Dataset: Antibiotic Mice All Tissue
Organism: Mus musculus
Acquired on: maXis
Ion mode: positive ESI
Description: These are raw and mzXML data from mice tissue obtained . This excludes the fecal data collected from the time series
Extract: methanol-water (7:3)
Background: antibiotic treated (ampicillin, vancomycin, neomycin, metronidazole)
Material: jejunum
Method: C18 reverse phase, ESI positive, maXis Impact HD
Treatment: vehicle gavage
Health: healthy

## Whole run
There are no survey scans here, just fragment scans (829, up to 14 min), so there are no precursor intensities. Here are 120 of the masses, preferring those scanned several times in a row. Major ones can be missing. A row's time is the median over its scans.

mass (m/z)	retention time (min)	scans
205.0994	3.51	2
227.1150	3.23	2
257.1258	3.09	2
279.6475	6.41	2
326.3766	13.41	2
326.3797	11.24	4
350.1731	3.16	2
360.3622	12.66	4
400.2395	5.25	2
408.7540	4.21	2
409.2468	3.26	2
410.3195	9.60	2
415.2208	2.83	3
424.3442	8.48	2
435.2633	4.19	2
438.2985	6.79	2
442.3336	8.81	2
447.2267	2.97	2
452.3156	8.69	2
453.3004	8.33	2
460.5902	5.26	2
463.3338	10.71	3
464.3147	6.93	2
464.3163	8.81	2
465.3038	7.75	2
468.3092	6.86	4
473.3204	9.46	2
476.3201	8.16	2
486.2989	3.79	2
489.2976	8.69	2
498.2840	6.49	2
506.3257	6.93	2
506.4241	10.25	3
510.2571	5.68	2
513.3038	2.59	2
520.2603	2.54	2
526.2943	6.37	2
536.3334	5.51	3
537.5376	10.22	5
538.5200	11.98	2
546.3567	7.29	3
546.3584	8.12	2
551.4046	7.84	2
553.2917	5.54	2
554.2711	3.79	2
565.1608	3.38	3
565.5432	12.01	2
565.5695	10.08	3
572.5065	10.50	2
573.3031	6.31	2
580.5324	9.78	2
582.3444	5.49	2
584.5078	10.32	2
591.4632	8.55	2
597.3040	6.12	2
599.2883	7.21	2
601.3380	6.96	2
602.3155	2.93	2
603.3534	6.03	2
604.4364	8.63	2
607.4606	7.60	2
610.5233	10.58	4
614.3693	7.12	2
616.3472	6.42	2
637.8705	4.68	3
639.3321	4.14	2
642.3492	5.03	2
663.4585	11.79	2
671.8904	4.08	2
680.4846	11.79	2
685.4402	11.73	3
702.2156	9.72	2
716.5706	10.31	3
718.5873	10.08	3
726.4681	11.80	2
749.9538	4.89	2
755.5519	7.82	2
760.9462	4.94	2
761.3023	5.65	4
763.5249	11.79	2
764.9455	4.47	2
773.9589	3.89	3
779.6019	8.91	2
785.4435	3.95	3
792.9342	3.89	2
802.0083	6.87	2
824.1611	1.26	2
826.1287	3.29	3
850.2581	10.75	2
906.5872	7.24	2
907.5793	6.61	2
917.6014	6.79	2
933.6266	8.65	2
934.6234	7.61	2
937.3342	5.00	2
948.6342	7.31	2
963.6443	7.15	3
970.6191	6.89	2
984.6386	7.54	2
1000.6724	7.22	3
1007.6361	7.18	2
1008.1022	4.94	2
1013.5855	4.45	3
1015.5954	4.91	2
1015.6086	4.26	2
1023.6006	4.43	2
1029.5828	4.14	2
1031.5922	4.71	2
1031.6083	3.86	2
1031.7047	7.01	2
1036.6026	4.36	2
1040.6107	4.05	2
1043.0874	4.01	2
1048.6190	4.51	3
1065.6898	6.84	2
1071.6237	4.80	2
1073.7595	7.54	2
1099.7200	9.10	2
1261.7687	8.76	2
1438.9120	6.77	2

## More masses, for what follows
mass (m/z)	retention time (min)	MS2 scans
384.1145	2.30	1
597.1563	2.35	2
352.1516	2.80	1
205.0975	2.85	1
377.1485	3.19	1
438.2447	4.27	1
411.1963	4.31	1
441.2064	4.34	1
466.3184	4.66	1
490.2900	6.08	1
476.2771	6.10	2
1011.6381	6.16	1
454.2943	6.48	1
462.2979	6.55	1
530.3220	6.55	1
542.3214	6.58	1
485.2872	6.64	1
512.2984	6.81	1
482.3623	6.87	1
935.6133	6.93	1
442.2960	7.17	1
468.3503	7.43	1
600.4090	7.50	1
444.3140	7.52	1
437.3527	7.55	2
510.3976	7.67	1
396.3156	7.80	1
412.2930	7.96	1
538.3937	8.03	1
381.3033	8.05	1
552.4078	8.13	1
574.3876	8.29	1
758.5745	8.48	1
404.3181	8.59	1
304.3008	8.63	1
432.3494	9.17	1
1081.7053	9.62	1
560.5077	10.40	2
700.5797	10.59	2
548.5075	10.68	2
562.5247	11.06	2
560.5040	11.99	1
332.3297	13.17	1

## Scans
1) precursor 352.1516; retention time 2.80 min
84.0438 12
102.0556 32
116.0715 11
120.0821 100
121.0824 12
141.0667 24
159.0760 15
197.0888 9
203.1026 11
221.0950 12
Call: [M+H]+ of C16H21N3O6; a weak lead is Glu-Gly-Phe, NC(CCC(=O)O)C(=O)NCC(=O)NC(Cc1ccccc1)C(=O)O or something close to it.
Candidates for C16H21N3O6 [M+H]+, with the chance of each:
- Glu-Gly-Phe, NC(CCC(=O)O)C(=O)NCC(=O)NC(Cc1ccccc1)C(=O)O (0.23)
- Gly-Glu-Phe, NCC(=O)NC(CCC(=O)O)C(=O)NC(Cc1ccccc1)C(=O)O (0.10)
- Ala-Asp-Phe, CC(N)C(=O)NC(CC(=O)O)C(=O)NC(Cc1ccccc1)C(=O)O (0.05)
- Glu-Phe-Gly, NC(CCC(=O)O)C(=O)NC(Cc1ccccc1)C(=O)NCC(=O)O (0.04)
- Phe-Glu-Gly, NC(Cc1ccccc1)C(=O)NC(CCC(=O)O)C(=O)NCC(=O)O (0.04)
- not listed (0.54)
Peak formulas, by exact mass:
- m/z 84.0438 C4H6NO+
- m/z 102.0556 C4H8NO2+
- m/z 116.0715 C5H10NO2+
- m/z 120.0821 C8H10N+
- m/z 141.0667 C6H9N2O2+
- m/z 159.0760 C6H11N2O3+
- m/z 203.1026 C8H15N2O4+

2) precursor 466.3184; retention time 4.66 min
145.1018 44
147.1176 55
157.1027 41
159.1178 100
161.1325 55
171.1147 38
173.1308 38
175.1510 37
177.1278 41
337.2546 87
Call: Likely glycohyocholic acid, CC(CCC(=O)NCC(=O)O)C1CCC2C3C(O)C(O)C4CC(O)CCC4(C)C3CCC12C or a close isomer (C26H43NO6, [M+H]+).
Candidates for C26H43NO6 [M+H]+, with the chance of each:
- glycohyocholic acid, CC(CCC(=O)NCC(=O)O)C1CCC2C3C(O)C(O)C4CC(O)CCC4(C)C3CCC12C (0.40)
- CC(CCC(=O)NCC(=O)O)C1CCC2C3CC(O)C4(O)CC(O)CCC4(C)C3CCC12C (0.05)
- not listed (0.55)
Peak formulas, by exact mass:
- m/z 145.1018 C11H13+
- m/z 147.1176 C11H15+
- m/z 157.1027 C12H13+
- m/z 159.1178 C12H15+
- m/z 161.1325 C12H17+
- m/z 177.1278 C12H17O+
- m/z 337.2546 C24H33O+

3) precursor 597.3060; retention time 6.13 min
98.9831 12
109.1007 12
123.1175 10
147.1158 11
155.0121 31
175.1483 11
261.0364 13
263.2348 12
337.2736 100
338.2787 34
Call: A weak lead: LPI 18:2, C27H49O12P, [M+H]+.
Peak formulas, by exact mass:
- m/z 98.9831 H4O4P+
- m/z 109.1007 C8H13+
- m/z 123.1175 C9H15+
- m/z 147.1158 C11H15+
- m/z 175.1483 C13H19+
- m/z 263.2348 C18H31O+
- m/z 337.2736 C21H37O3+

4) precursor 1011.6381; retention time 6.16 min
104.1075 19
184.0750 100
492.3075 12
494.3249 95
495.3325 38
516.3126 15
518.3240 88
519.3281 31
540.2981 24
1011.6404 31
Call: A weak lead: LPC 17:2, C25H48NO7P, [2M+H]+. This ion alone may not settle the call.
Peak formulas, by exact mass:
- m/z 104.1075 C5H14NO+
- m/z 1011.6404 C50H97N2O14P2+ precursor

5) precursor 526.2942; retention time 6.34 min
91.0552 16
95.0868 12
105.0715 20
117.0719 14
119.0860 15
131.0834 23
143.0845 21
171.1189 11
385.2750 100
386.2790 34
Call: Level 3: LPE 22:6 | C27H44NO7P | [M+H]+.
Peak formulas, by exact mass:
- m/z 91.0552 C7H7+
- m/z 95.0868 C7H11+
- m/z 105.0715 C8H9+
- m/z 117.0719 C9H9+
- m/z 119.0860 C9H11+
- m/z 143.0845 C11H11+
- m/z 171.1189 C13H15+
- m/z 385.2750 C25H37O3+

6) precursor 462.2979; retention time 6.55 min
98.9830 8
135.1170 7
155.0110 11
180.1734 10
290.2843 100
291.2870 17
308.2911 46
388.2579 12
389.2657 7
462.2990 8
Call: Probably LPE O-18:3, C23H44NO6P, as [M+H]+.
Peak formulas, by exact mass:
- m/z 98.9830 H4O4P+
- m/z 135.1170 C10H15+
- m/z 155.0110 C3H8O5P+
- m/z 180.1734 C12H22N+
- m/z 290.2843 C20H36N+
- m/z 388.2579 C20H39NO4P+
- m/z 462.2990 C23H45NO6P+ precursor

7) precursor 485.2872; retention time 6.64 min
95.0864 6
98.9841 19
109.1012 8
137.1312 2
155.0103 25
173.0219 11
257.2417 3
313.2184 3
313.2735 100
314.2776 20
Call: C22H45O9P, [M+H]+: LPG 16:0 or an isomer (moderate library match).
Peak formulas, by exact mass:
- m/z 109.1012 C8H13+
- m/z 155.0103 C3H8O5P+
- m/z 313.2735 C19H37O3+

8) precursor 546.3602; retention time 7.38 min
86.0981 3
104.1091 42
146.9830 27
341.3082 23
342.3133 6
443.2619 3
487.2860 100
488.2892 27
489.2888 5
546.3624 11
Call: Lipid LPC 18:0 (C26H54NO7P, [M+Na]+); chains and positions are not fixed.
Peak formulas, by exact mass:
- m/z 104.1091 C5H14NO+
- m/z 341.3082 C21H41O3+
- m/z 487.2860 C23H45NaO7P+

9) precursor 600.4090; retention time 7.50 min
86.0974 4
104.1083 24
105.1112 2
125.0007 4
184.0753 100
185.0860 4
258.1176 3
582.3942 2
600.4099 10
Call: LPC 24:4, C32H58NO7P, [M+H]+; lysophosphatidylcholine by its class-specific fragments.
Peak formulas, by exact mass:
- m/z 86.0974 C5H12N+
- m/z 104.1083 C5H14NO+
- m/z 600.4099 C32H59NO7P+ precursor

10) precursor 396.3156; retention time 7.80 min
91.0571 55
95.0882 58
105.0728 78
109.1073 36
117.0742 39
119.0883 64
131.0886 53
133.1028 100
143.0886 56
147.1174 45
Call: A weak lead: MG 20:4, C23H38O4, [M+NH4]+. Much of the strong signal is not assigned to this ion.

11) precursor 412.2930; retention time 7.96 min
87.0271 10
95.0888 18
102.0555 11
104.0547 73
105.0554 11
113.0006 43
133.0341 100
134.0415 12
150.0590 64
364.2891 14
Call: Probably FA 18:2 amide of methionine, C23H41NO3S, as [M+H]+.
Peak formulas, by exact mass:
- m/z 87.0271 C4H7S+
- m/z 102.0555 C4H8NO2+
- m/z 104.0547 C4H10NS+
- m/z 133.0341 C5H9O2S+
- m/z 150.0590 C5H12NO2S+

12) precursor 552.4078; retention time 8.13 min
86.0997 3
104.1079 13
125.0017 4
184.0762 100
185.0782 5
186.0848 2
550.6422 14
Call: Level 3: LPC 20:0 | C28H58NO7P | [M+H]+.
Peak formulas, by exact mass:
- m/z 104.1079 C5H14NO+
- m/z 125.0017 C2H6O4P+
- m/z 184.0762 C12H10NO+

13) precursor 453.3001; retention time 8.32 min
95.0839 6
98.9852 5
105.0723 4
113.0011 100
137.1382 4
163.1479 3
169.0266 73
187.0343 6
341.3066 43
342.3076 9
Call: [M+H]+ of C22H45O7P; a weak lead is CCCCCCCCCCCCCCCCCC(=O)OCC(O)COP(=O)(O)OC or something close to it. Class: Glycerophospholipids.
Peak formulas, by exact mass:
- m/z 98.9852 H4O4P+
- m/z 113.0011 CH6O4P+
- m/z 169.0266 C4H10O5P+
- m/z 341.3066 C21H41O3+

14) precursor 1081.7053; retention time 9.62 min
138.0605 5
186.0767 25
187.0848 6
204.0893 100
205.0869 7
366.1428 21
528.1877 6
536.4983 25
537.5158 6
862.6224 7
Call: [M+H]+ of C54H100N2O19; a weak lead is GA2 t18:0/16:1, CCCCCCCCCC=CCCCCC(=O)NC(COC1OC(CO)C(OC2OC(CO)C(OC3OC(CO)C(O)C(O)C3NC(C)=O)C(O)C2O)C(O)C1O)C(O)C(O)CCCCCCCCCCCCCC or something close to it.
Peak formulas, by exact mass:
- m/z 186.0767 C8H12NO4+
- m/z 204.0893 C8H14NO5+
- m/z 205.0869 C12H13O3+
- m/z 366.1428 C14H24NO10+

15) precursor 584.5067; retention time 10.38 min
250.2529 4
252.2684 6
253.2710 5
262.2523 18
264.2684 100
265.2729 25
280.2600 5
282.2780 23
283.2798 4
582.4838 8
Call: A weak lead: Cer 38:6;O2, C38H65NO3, [M+H]+.
Peak formulas, by exact mass:
- m/z 252.2684 C17H34N+
- m/z 262.2523 C18H32N+
- m/z 264.2684 C18H34N+
- m/z 282.2780 C18H36NO+

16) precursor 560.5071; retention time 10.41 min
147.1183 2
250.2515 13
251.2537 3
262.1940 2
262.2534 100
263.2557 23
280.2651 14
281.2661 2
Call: A weak lead: Cer 36:4;O2, C36H65NO3, [M+H]+.
Peak formulas, by exact mass:
- m/z 250.2515 C17H32N+
- m/z 262.2534 C18H32N+
- m/z 280.2651 C18H34NO+

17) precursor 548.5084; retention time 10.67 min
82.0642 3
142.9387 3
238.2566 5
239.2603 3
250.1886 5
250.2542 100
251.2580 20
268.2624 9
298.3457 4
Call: A weak lead: Cer 35:3;O2, C35H65NO3, [M+H]+.
Peak formulas, by exact mass:
- m/z 250.2542 C17H32N+
- m/z 268.2624 C17H34NO+

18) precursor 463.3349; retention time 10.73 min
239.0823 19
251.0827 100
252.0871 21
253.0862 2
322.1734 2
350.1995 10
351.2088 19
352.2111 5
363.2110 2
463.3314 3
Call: [M+H]+ of C30H42N2O2; a weak lead is 1,4-bis(octylamino)anthracene-9,10-dione, CCCCCCCCNc1ccc(NCCCCCCCC)c2c1C(=O)c1ccccc1C2=O or something close to it. Class: Anthracenes.
Candidates for C30H42N2O2 [M+H]+, with the chance of each:
- 1,4-bis(octylamino)anthracene-9,10-dione, CCCCCCCCNc1ccc(NCCCCCCCC)c2c1C(=O)c1ccccc1C2=O (0.26)
- 1,4-bis(2-ethylhexylamino)anthracene-9,10-dione, CCCCC(CC)CNc1ccc(NCC(CC)CCCC)c2c1C(=O)c1ccccc1C2=O (0.26)
- not listed (0.48)
Peak formulas, by exact mass:
- m/z 239.0823 C14H11N2O2+
- m/z 251.0827 C15H11N2O2+
- m/z 351.2088 C22H27N2O2+
- m/z 463.3314 C30H43N2O2+ precursor

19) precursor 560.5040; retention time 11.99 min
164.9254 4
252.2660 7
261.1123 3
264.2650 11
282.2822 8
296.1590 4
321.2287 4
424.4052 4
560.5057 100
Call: A weak lead: Cer 34:1;O2, C34H67NO3, [M+Na]+.
Peak formulas, by exact mass:
- m/z 264.2650 C16H35NNa+
- m/z 282.2822 C18H36NO+
- m/z 560.5057 C34H67NNaO3+ precursor

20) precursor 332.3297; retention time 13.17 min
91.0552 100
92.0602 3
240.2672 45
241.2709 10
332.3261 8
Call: [M]+ of C23H42N: Benzyl-dimethyl-tetradecylammonium, CCCCCCCCCCCCCC[N+](C)(C)Cc1ccccc1, or an isomer much like it. Class: Benzene and substituted derivatives.
Candidates for C23H42N [M]+, with the chance of each:
- Benzyl-dimethyl-tetradecylammonium, CCCCCCCCCCCCCC[N+](C)(C)Cc1ccccc1 (0.47)
- not listed (0.53)
Peak formulas, by exact mass:
- m/z 91.0552 C7H7+
- m/z 240.2672 C16H34N+

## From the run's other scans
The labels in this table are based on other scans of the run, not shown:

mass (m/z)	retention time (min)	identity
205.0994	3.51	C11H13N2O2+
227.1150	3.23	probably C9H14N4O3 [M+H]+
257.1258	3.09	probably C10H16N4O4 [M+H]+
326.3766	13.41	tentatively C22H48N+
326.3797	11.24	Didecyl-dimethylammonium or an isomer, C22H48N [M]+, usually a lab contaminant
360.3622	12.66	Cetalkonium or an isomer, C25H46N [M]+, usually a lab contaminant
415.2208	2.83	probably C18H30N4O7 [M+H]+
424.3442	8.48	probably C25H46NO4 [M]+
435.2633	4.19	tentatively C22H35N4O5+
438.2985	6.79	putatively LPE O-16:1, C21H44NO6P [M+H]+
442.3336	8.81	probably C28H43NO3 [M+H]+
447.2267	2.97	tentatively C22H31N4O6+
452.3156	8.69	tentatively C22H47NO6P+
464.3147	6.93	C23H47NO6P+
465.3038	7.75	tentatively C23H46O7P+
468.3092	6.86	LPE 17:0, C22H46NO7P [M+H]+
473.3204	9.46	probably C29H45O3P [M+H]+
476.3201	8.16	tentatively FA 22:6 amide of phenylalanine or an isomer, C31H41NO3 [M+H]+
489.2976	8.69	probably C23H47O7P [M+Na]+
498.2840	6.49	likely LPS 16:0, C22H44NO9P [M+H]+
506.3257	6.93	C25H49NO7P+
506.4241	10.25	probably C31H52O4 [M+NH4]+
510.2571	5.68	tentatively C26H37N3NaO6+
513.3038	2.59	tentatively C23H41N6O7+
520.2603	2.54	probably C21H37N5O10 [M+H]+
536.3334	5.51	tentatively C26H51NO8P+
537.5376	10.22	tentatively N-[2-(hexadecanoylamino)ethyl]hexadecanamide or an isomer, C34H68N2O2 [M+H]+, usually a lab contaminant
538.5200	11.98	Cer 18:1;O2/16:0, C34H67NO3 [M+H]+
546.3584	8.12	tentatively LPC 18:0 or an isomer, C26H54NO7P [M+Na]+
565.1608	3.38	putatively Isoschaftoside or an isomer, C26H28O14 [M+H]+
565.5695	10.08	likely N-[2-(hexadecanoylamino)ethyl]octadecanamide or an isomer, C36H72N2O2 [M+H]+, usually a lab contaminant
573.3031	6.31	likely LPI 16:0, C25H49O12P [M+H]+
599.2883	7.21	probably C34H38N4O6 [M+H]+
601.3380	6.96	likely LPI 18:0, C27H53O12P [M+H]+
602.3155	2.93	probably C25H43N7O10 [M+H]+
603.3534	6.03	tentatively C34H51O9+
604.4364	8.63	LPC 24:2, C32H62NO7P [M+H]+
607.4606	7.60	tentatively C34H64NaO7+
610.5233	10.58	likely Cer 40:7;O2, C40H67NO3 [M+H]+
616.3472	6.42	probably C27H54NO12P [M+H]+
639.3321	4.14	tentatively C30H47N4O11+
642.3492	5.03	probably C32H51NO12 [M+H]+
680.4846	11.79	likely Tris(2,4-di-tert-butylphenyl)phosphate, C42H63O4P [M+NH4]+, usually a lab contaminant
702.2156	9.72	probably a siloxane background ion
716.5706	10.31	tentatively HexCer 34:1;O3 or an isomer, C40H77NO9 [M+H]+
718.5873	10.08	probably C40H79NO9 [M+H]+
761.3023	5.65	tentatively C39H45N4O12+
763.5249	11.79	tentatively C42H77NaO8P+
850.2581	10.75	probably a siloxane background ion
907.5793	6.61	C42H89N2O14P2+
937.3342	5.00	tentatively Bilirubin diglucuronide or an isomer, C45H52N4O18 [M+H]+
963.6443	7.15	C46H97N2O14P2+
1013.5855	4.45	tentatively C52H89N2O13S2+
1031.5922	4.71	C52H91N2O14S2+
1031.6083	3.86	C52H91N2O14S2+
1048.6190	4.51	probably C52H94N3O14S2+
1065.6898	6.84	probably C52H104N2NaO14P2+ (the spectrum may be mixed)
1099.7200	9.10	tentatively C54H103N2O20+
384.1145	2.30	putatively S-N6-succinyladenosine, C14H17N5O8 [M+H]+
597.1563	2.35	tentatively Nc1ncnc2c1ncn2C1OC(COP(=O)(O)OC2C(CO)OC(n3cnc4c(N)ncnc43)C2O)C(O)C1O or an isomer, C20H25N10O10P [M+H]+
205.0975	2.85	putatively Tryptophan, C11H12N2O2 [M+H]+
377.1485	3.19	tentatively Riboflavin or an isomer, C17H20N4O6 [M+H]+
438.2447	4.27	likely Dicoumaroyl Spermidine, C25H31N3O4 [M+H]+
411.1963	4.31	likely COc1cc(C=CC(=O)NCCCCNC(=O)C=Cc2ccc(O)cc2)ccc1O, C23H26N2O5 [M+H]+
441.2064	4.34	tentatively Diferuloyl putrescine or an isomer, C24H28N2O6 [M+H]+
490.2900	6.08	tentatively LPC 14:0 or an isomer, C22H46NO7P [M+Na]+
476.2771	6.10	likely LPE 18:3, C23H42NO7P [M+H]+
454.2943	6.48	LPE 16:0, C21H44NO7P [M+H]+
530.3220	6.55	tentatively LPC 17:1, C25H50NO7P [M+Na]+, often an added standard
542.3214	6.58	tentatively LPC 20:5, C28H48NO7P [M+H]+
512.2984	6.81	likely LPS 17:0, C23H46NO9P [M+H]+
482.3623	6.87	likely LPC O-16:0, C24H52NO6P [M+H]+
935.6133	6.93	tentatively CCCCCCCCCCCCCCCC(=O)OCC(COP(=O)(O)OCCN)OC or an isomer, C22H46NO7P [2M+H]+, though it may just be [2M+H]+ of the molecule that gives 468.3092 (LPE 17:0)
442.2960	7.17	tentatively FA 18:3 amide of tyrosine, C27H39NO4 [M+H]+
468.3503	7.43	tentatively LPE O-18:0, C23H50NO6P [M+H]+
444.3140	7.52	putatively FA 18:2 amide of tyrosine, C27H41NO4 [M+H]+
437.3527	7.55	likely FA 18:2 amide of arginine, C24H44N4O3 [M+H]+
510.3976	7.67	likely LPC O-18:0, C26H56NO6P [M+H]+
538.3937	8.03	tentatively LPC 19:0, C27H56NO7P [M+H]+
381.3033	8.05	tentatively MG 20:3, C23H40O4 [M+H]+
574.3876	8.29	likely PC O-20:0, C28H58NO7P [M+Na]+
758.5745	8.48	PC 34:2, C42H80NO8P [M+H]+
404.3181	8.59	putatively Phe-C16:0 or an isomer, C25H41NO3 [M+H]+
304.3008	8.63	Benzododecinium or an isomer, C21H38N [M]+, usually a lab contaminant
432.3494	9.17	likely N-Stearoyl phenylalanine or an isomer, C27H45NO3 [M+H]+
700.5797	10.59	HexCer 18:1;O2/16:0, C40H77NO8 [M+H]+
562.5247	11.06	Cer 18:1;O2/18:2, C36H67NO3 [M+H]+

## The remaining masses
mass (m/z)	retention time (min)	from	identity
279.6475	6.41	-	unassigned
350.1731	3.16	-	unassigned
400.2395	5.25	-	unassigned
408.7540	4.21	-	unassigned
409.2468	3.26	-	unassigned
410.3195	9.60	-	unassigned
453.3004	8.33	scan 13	tentatively CCCCCCCCCCCCCCCCCC(=O)OCC(O)COP(=O)(O)OC or an isomer, C22H45O7P [M+H]+
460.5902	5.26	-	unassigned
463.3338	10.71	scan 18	tentatively 1,4-bis(octylamino)anthracene-9,10-dione or an isomer, C30H42N2O2 [M+H]+, usually a lab contaminant
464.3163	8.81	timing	probably [M+Na]+ of the molecule that gives 442.3336 (C28H43NO3)
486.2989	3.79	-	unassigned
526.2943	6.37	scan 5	LPE 22:6, C27H44NO7P [M+H]+
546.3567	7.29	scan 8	LPC 18:0, C26H54NO7P [M+Na]+
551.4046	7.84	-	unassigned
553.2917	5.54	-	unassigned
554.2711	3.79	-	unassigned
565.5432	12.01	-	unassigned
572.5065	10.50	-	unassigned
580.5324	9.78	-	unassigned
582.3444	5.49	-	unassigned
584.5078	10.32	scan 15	tentatively Cer 38:6;O2, C38H65NO3 [M+H]+
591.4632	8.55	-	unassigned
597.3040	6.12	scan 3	tentatively LPI 18:2, C27H49O12P [M+H]+
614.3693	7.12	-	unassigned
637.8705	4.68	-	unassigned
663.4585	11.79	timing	probably [M+H]+ of the molecule that gives 680.4846 (likely Tris(2,4-di-tert-butylphenyl)phosphate), usually a lab contaminant
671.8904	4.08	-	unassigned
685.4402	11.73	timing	probably [M+Na]+ of the molecule that gives 680.4846 (likely Tris(2,4-di-tert-butylphenyl)phosphate), usually a lab contaminant
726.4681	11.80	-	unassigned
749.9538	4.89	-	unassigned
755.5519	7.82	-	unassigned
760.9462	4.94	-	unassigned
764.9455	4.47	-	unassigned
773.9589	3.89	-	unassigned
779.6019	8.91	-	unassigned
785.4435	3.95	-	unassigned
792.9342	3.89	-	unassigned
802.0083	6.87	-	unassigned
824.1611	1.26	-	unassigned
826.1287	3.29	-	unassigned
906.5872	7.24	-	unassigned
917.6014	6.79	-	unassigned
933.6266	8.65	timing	probably [2M+H]+ of the molecule that gives 489.2976 (C23H47O7P)
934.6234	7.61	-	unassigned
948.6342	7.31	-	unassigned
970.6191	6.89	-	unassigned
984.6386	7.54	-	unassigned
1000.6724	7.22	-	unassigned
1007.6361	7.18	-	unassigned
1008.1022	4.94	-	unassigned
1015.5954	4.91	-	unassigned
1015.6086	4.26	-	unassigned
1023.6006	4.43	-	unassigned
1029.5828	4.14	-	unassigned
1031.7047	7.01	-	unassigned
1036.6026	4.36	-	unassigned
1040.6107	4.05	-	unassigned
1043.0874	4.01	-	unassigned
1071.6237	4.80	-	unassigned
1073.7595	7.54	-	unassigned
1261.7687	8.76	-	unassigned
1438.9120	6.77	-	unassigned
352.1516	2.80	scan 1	tentatively Glu-Gly-Phe or an isomer, C16H21N3O6 [M+H]+
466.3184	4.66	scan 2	likely glycohyocholic acid or an isomer, C26H43NO6 [M+H]+
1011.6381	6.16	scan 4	tentatively LPC 17:2, C25H48NO7P [2M+H]+
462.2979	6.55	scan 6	likely LPE O-18:3, C23H44NO6P [M+H]+
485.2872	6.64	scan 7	tentatively LPG 16:0 or an isomer, C22H45O9P [M+H]+
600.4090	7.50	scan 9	LPC 24:4, C32H58NO7P [M+H]+
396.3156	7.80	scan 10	tentatively MG 20:4, C23H38O4 [M+NH4]+ (the spectrum may be mixed)
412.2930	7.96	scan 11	likely FA 18:2 amide of methionine, C23H41NO3S [M+H]+
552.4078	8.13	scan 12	LPC 20:0, C28H58NO7P [M+H]+
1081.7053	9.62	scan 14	tentatively GA2 t18:0/16:1 or an isomer, C54H100N2O19 [M+H]+
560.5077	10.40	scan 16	tentatively Cer 36:4;O2, C36H65NO3 [M+H]+
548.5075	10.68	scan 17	tentatively Cer 35:3;O2, C35H65NO3 [M+H]+
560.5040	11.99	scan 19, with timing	probably [M+Na]+ of the molecule that gives 538.5200 (Cer 18:1;O2/16:0)
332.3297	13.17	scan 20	Benzyl-dimethyl-tetradecylammonium or an isomer, C23H42N [M]+, usually a lab contaminant

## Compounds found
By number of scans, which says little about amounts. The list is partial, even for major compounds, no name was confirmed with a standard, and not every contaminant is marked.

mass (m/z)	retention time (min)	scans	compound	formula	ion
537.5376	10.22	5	tentatively N-[2-(hexadecanoylamino)ethyl]hexadecanamide or an isomer, usually a lab contaminant	C34H68N2O2	[M+H]+
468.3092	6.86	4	LPE 17:0	C22H46NO7P	[M+H]+
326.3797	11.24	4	Didecyl-dimethylammonium or an isomer, usually a lab contaminant	C22H48N	[M]+
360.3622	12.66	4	Cetalkonium or an isomer, usually a lab contaminant	C25H46N	[M]+
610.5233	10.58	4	likely Cer 40:7;O2	C40H67NO3	[M+H]+
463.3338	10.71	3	tentatively 1,4-bis(octylamino)anthracene-9,10-dione or an isomer, usually a lab contaminant	C30H42N2O2	[M+H]+
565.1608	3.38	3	putatively Isoschaftoside or an isomer	C26H28O14	[M+H]+
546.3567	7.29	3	LPC 18:0	C26H54NO7P	[M+Na]+
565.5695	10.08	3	likely N-[2-(hexadecanoylamino)ethyl]octadecanamide or an isomer, usually a lab contaminant	C36H72N2O2	[M+H]+
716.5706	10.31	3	tentatively HexCer 34:1;O3 or an isomer	C40H77NO9	[M+H]+
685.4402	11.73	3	likely Tris(2,4-di-tert-butylphenyl)phosphate, usually a lab contaminant	C42H63O4P	probably [M+Na]+
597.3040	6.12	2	tentatively LPI 18:2	C27H49O12P	[M+H]+
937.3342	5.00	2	tentatively Bilirubin diglucuronide or an isomer	C45H52N4O18	[M+H]+
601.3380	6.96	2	likely LPI 18:0	C27H53O12P	[M+H]+
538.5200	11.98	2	Cer 18:1;O2/16:0	C34H67NO3	[M+H]+
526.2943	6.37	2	LPE 22:6	C27H44NO7P	[M+H]+
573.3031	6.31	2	likely LPI 16:0	C25H49O12P	[M+H]+
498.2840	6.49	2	likely LPS 16:0	C22H44NO9P	[M+H]+
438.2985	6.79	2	putatively LPE O-16:1	C21H44NO6P	[M+H]+
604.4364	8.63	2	LPC 24:2	C32H62NO7P	[M+H]+
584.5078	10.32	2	tentatively Cer 38:6;O2	C38H65NO3	[M+H]+
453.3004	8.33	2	tentatively CCCCCCCCCCCCCCCCCC(=O)OCC(O)COP(=O)(O)OC or an isomer	C22H45O7P	[M+H]+
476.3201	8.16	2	tentatively FA 22:6 amide of phenylalanine or an isomer	C31H41NO3	[M+H]+
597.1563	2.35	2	tentatively Nc1ncnc2c1ncn2C1OC(COP(=O)(O)OC2C(CO)OC(n3cnc4c(N)ncnc43)C2O)C(O)C1O or an isomer	C20H25N10O10P	[M+H]+
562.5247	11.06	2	Cer 18:1;O2/18:2	C36H67NO3	[M+H]+
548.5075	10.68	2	tentatively Cer 35:3;O2	C35H65NO3	[M+H]+
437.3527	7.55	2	likely FA 18:2 amide of arginine	C24H44N4O3	[M+H]+
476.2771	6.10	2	likely LPE 18:3	C23H42NO7P	[M+H]+
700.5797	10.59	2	HexCer 18:1;O2/16:0	C40H77NO8	[M+H]+
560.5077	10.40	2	tentatively Cer 36:4;O2	C36H65NO3	[M+H]+
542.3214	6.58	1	tentatively LPC 20:5	C28H48NO7P	[M+H]+
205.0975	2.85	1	putatively Tryptophan	C11H12N2O2	[M+H]+
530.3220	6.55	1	tentatively LPC 17:1, often an added standard	C25H50NO7P	[M+Na]+
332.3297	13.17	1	Benzyl-dimethyl-tetradecylammonium or an isomer, usually a lab contaminant	C23H42N	[M]+
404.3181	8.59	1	putatively Phe-C16:0 or an isomer	C25H41NO3	[M+H]+
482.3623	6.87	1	likely LPC O-16:0	C24H52NO6P	[M+H]+
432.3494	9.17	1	likely N-Stearoyl phenylalanine or an isomer	C27H45NO3	[M+H]+
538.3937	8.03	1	tentatively LPC 19:0	C27H56NO7P	[M+H]+
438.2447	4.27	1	likely Dicoumaroyl Spermidine	C25H31N3O4	[M+H]+
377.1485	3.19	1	tentatively Riboflavin or an isomer	C17H20N4O6	[M+H]+
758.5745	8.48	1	PC 34:2	C42H80NO8P	[M+H]+
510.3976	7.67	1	likely LPC O-18:0	C26H56NO6P	[M+H]+
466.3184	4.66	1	likely glycohyocholic acid or an isomer	C26H43NO6	[M+H]+
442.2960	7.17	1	tentatively FA 18:3 amide of tyrosine	C27H39NO4	[M+H]+
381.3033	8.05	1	tentatively MG 20:3	C23H40O4	[M+H]+
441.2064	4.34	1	tentatively Diferuloyl putrescine or an isomer	C24H28N2O6	[M+H]+
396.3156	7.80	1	tentatively MG 20:4 (the spectrum may be mixed)	C23H38O4	[M+NH4]+
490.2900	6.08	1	tentatively LPC 14:0 or an isomer	C22H46NO7P	[M+Na]+
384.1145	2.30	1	putatively S-N6-succinyladenosine	C14H17N5O8	[M+H]+
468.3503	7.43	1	tentatively LPE O-18:0	C23H50NO6P	[M+H]+
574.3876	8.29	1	likely PC O-20:0	C28H58NO7P	[M+Na]+
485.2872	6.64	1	tentatively LPG 16:0 or an isomer	C22H45O9P	[M+H]+
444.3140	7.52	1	putatively FA 18:2 amide of tyrosine	C27H41NO4	[M+H]+
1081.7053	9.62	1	tentatively GA2 t18:0/16:1 or an isomer	C54H100N2O19	[M+H]+
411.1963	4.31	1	likely COc1cc(C=CC(=O)NCCCCNC(=O)C=Cc2ccc(O)cc2)ccc1O	C23H26N2O5	[M+H]+
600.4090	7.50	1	LPC 24:4	C32H58NO7P	[M+H]+
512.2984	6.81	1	likely LPS 17:0	C23H46NO9P	[M+H]+
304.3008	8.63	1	Benzododecinium or an isomer, usually a lab contaminant	C21H38N	[M]+
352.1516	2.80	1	tentatively Glu-Gly-Phe or an isomer	C16H21N3O6	[M+H]+
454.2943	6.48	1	LPE 16:0	C21H44NO7P	[M+H]+
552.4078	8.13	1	LPC 20:0	C28H58NO7P	[M+H]+
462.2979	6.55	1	likely LPE O-18:3	C23H44NO6P	[M+H]+
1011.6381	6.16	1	tentatively LPC 17:2	C25H48NO7P	[2M+H]+
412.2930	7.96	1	likely FA 18:2 amide of methionine	C23H41NO3S	[M+H]+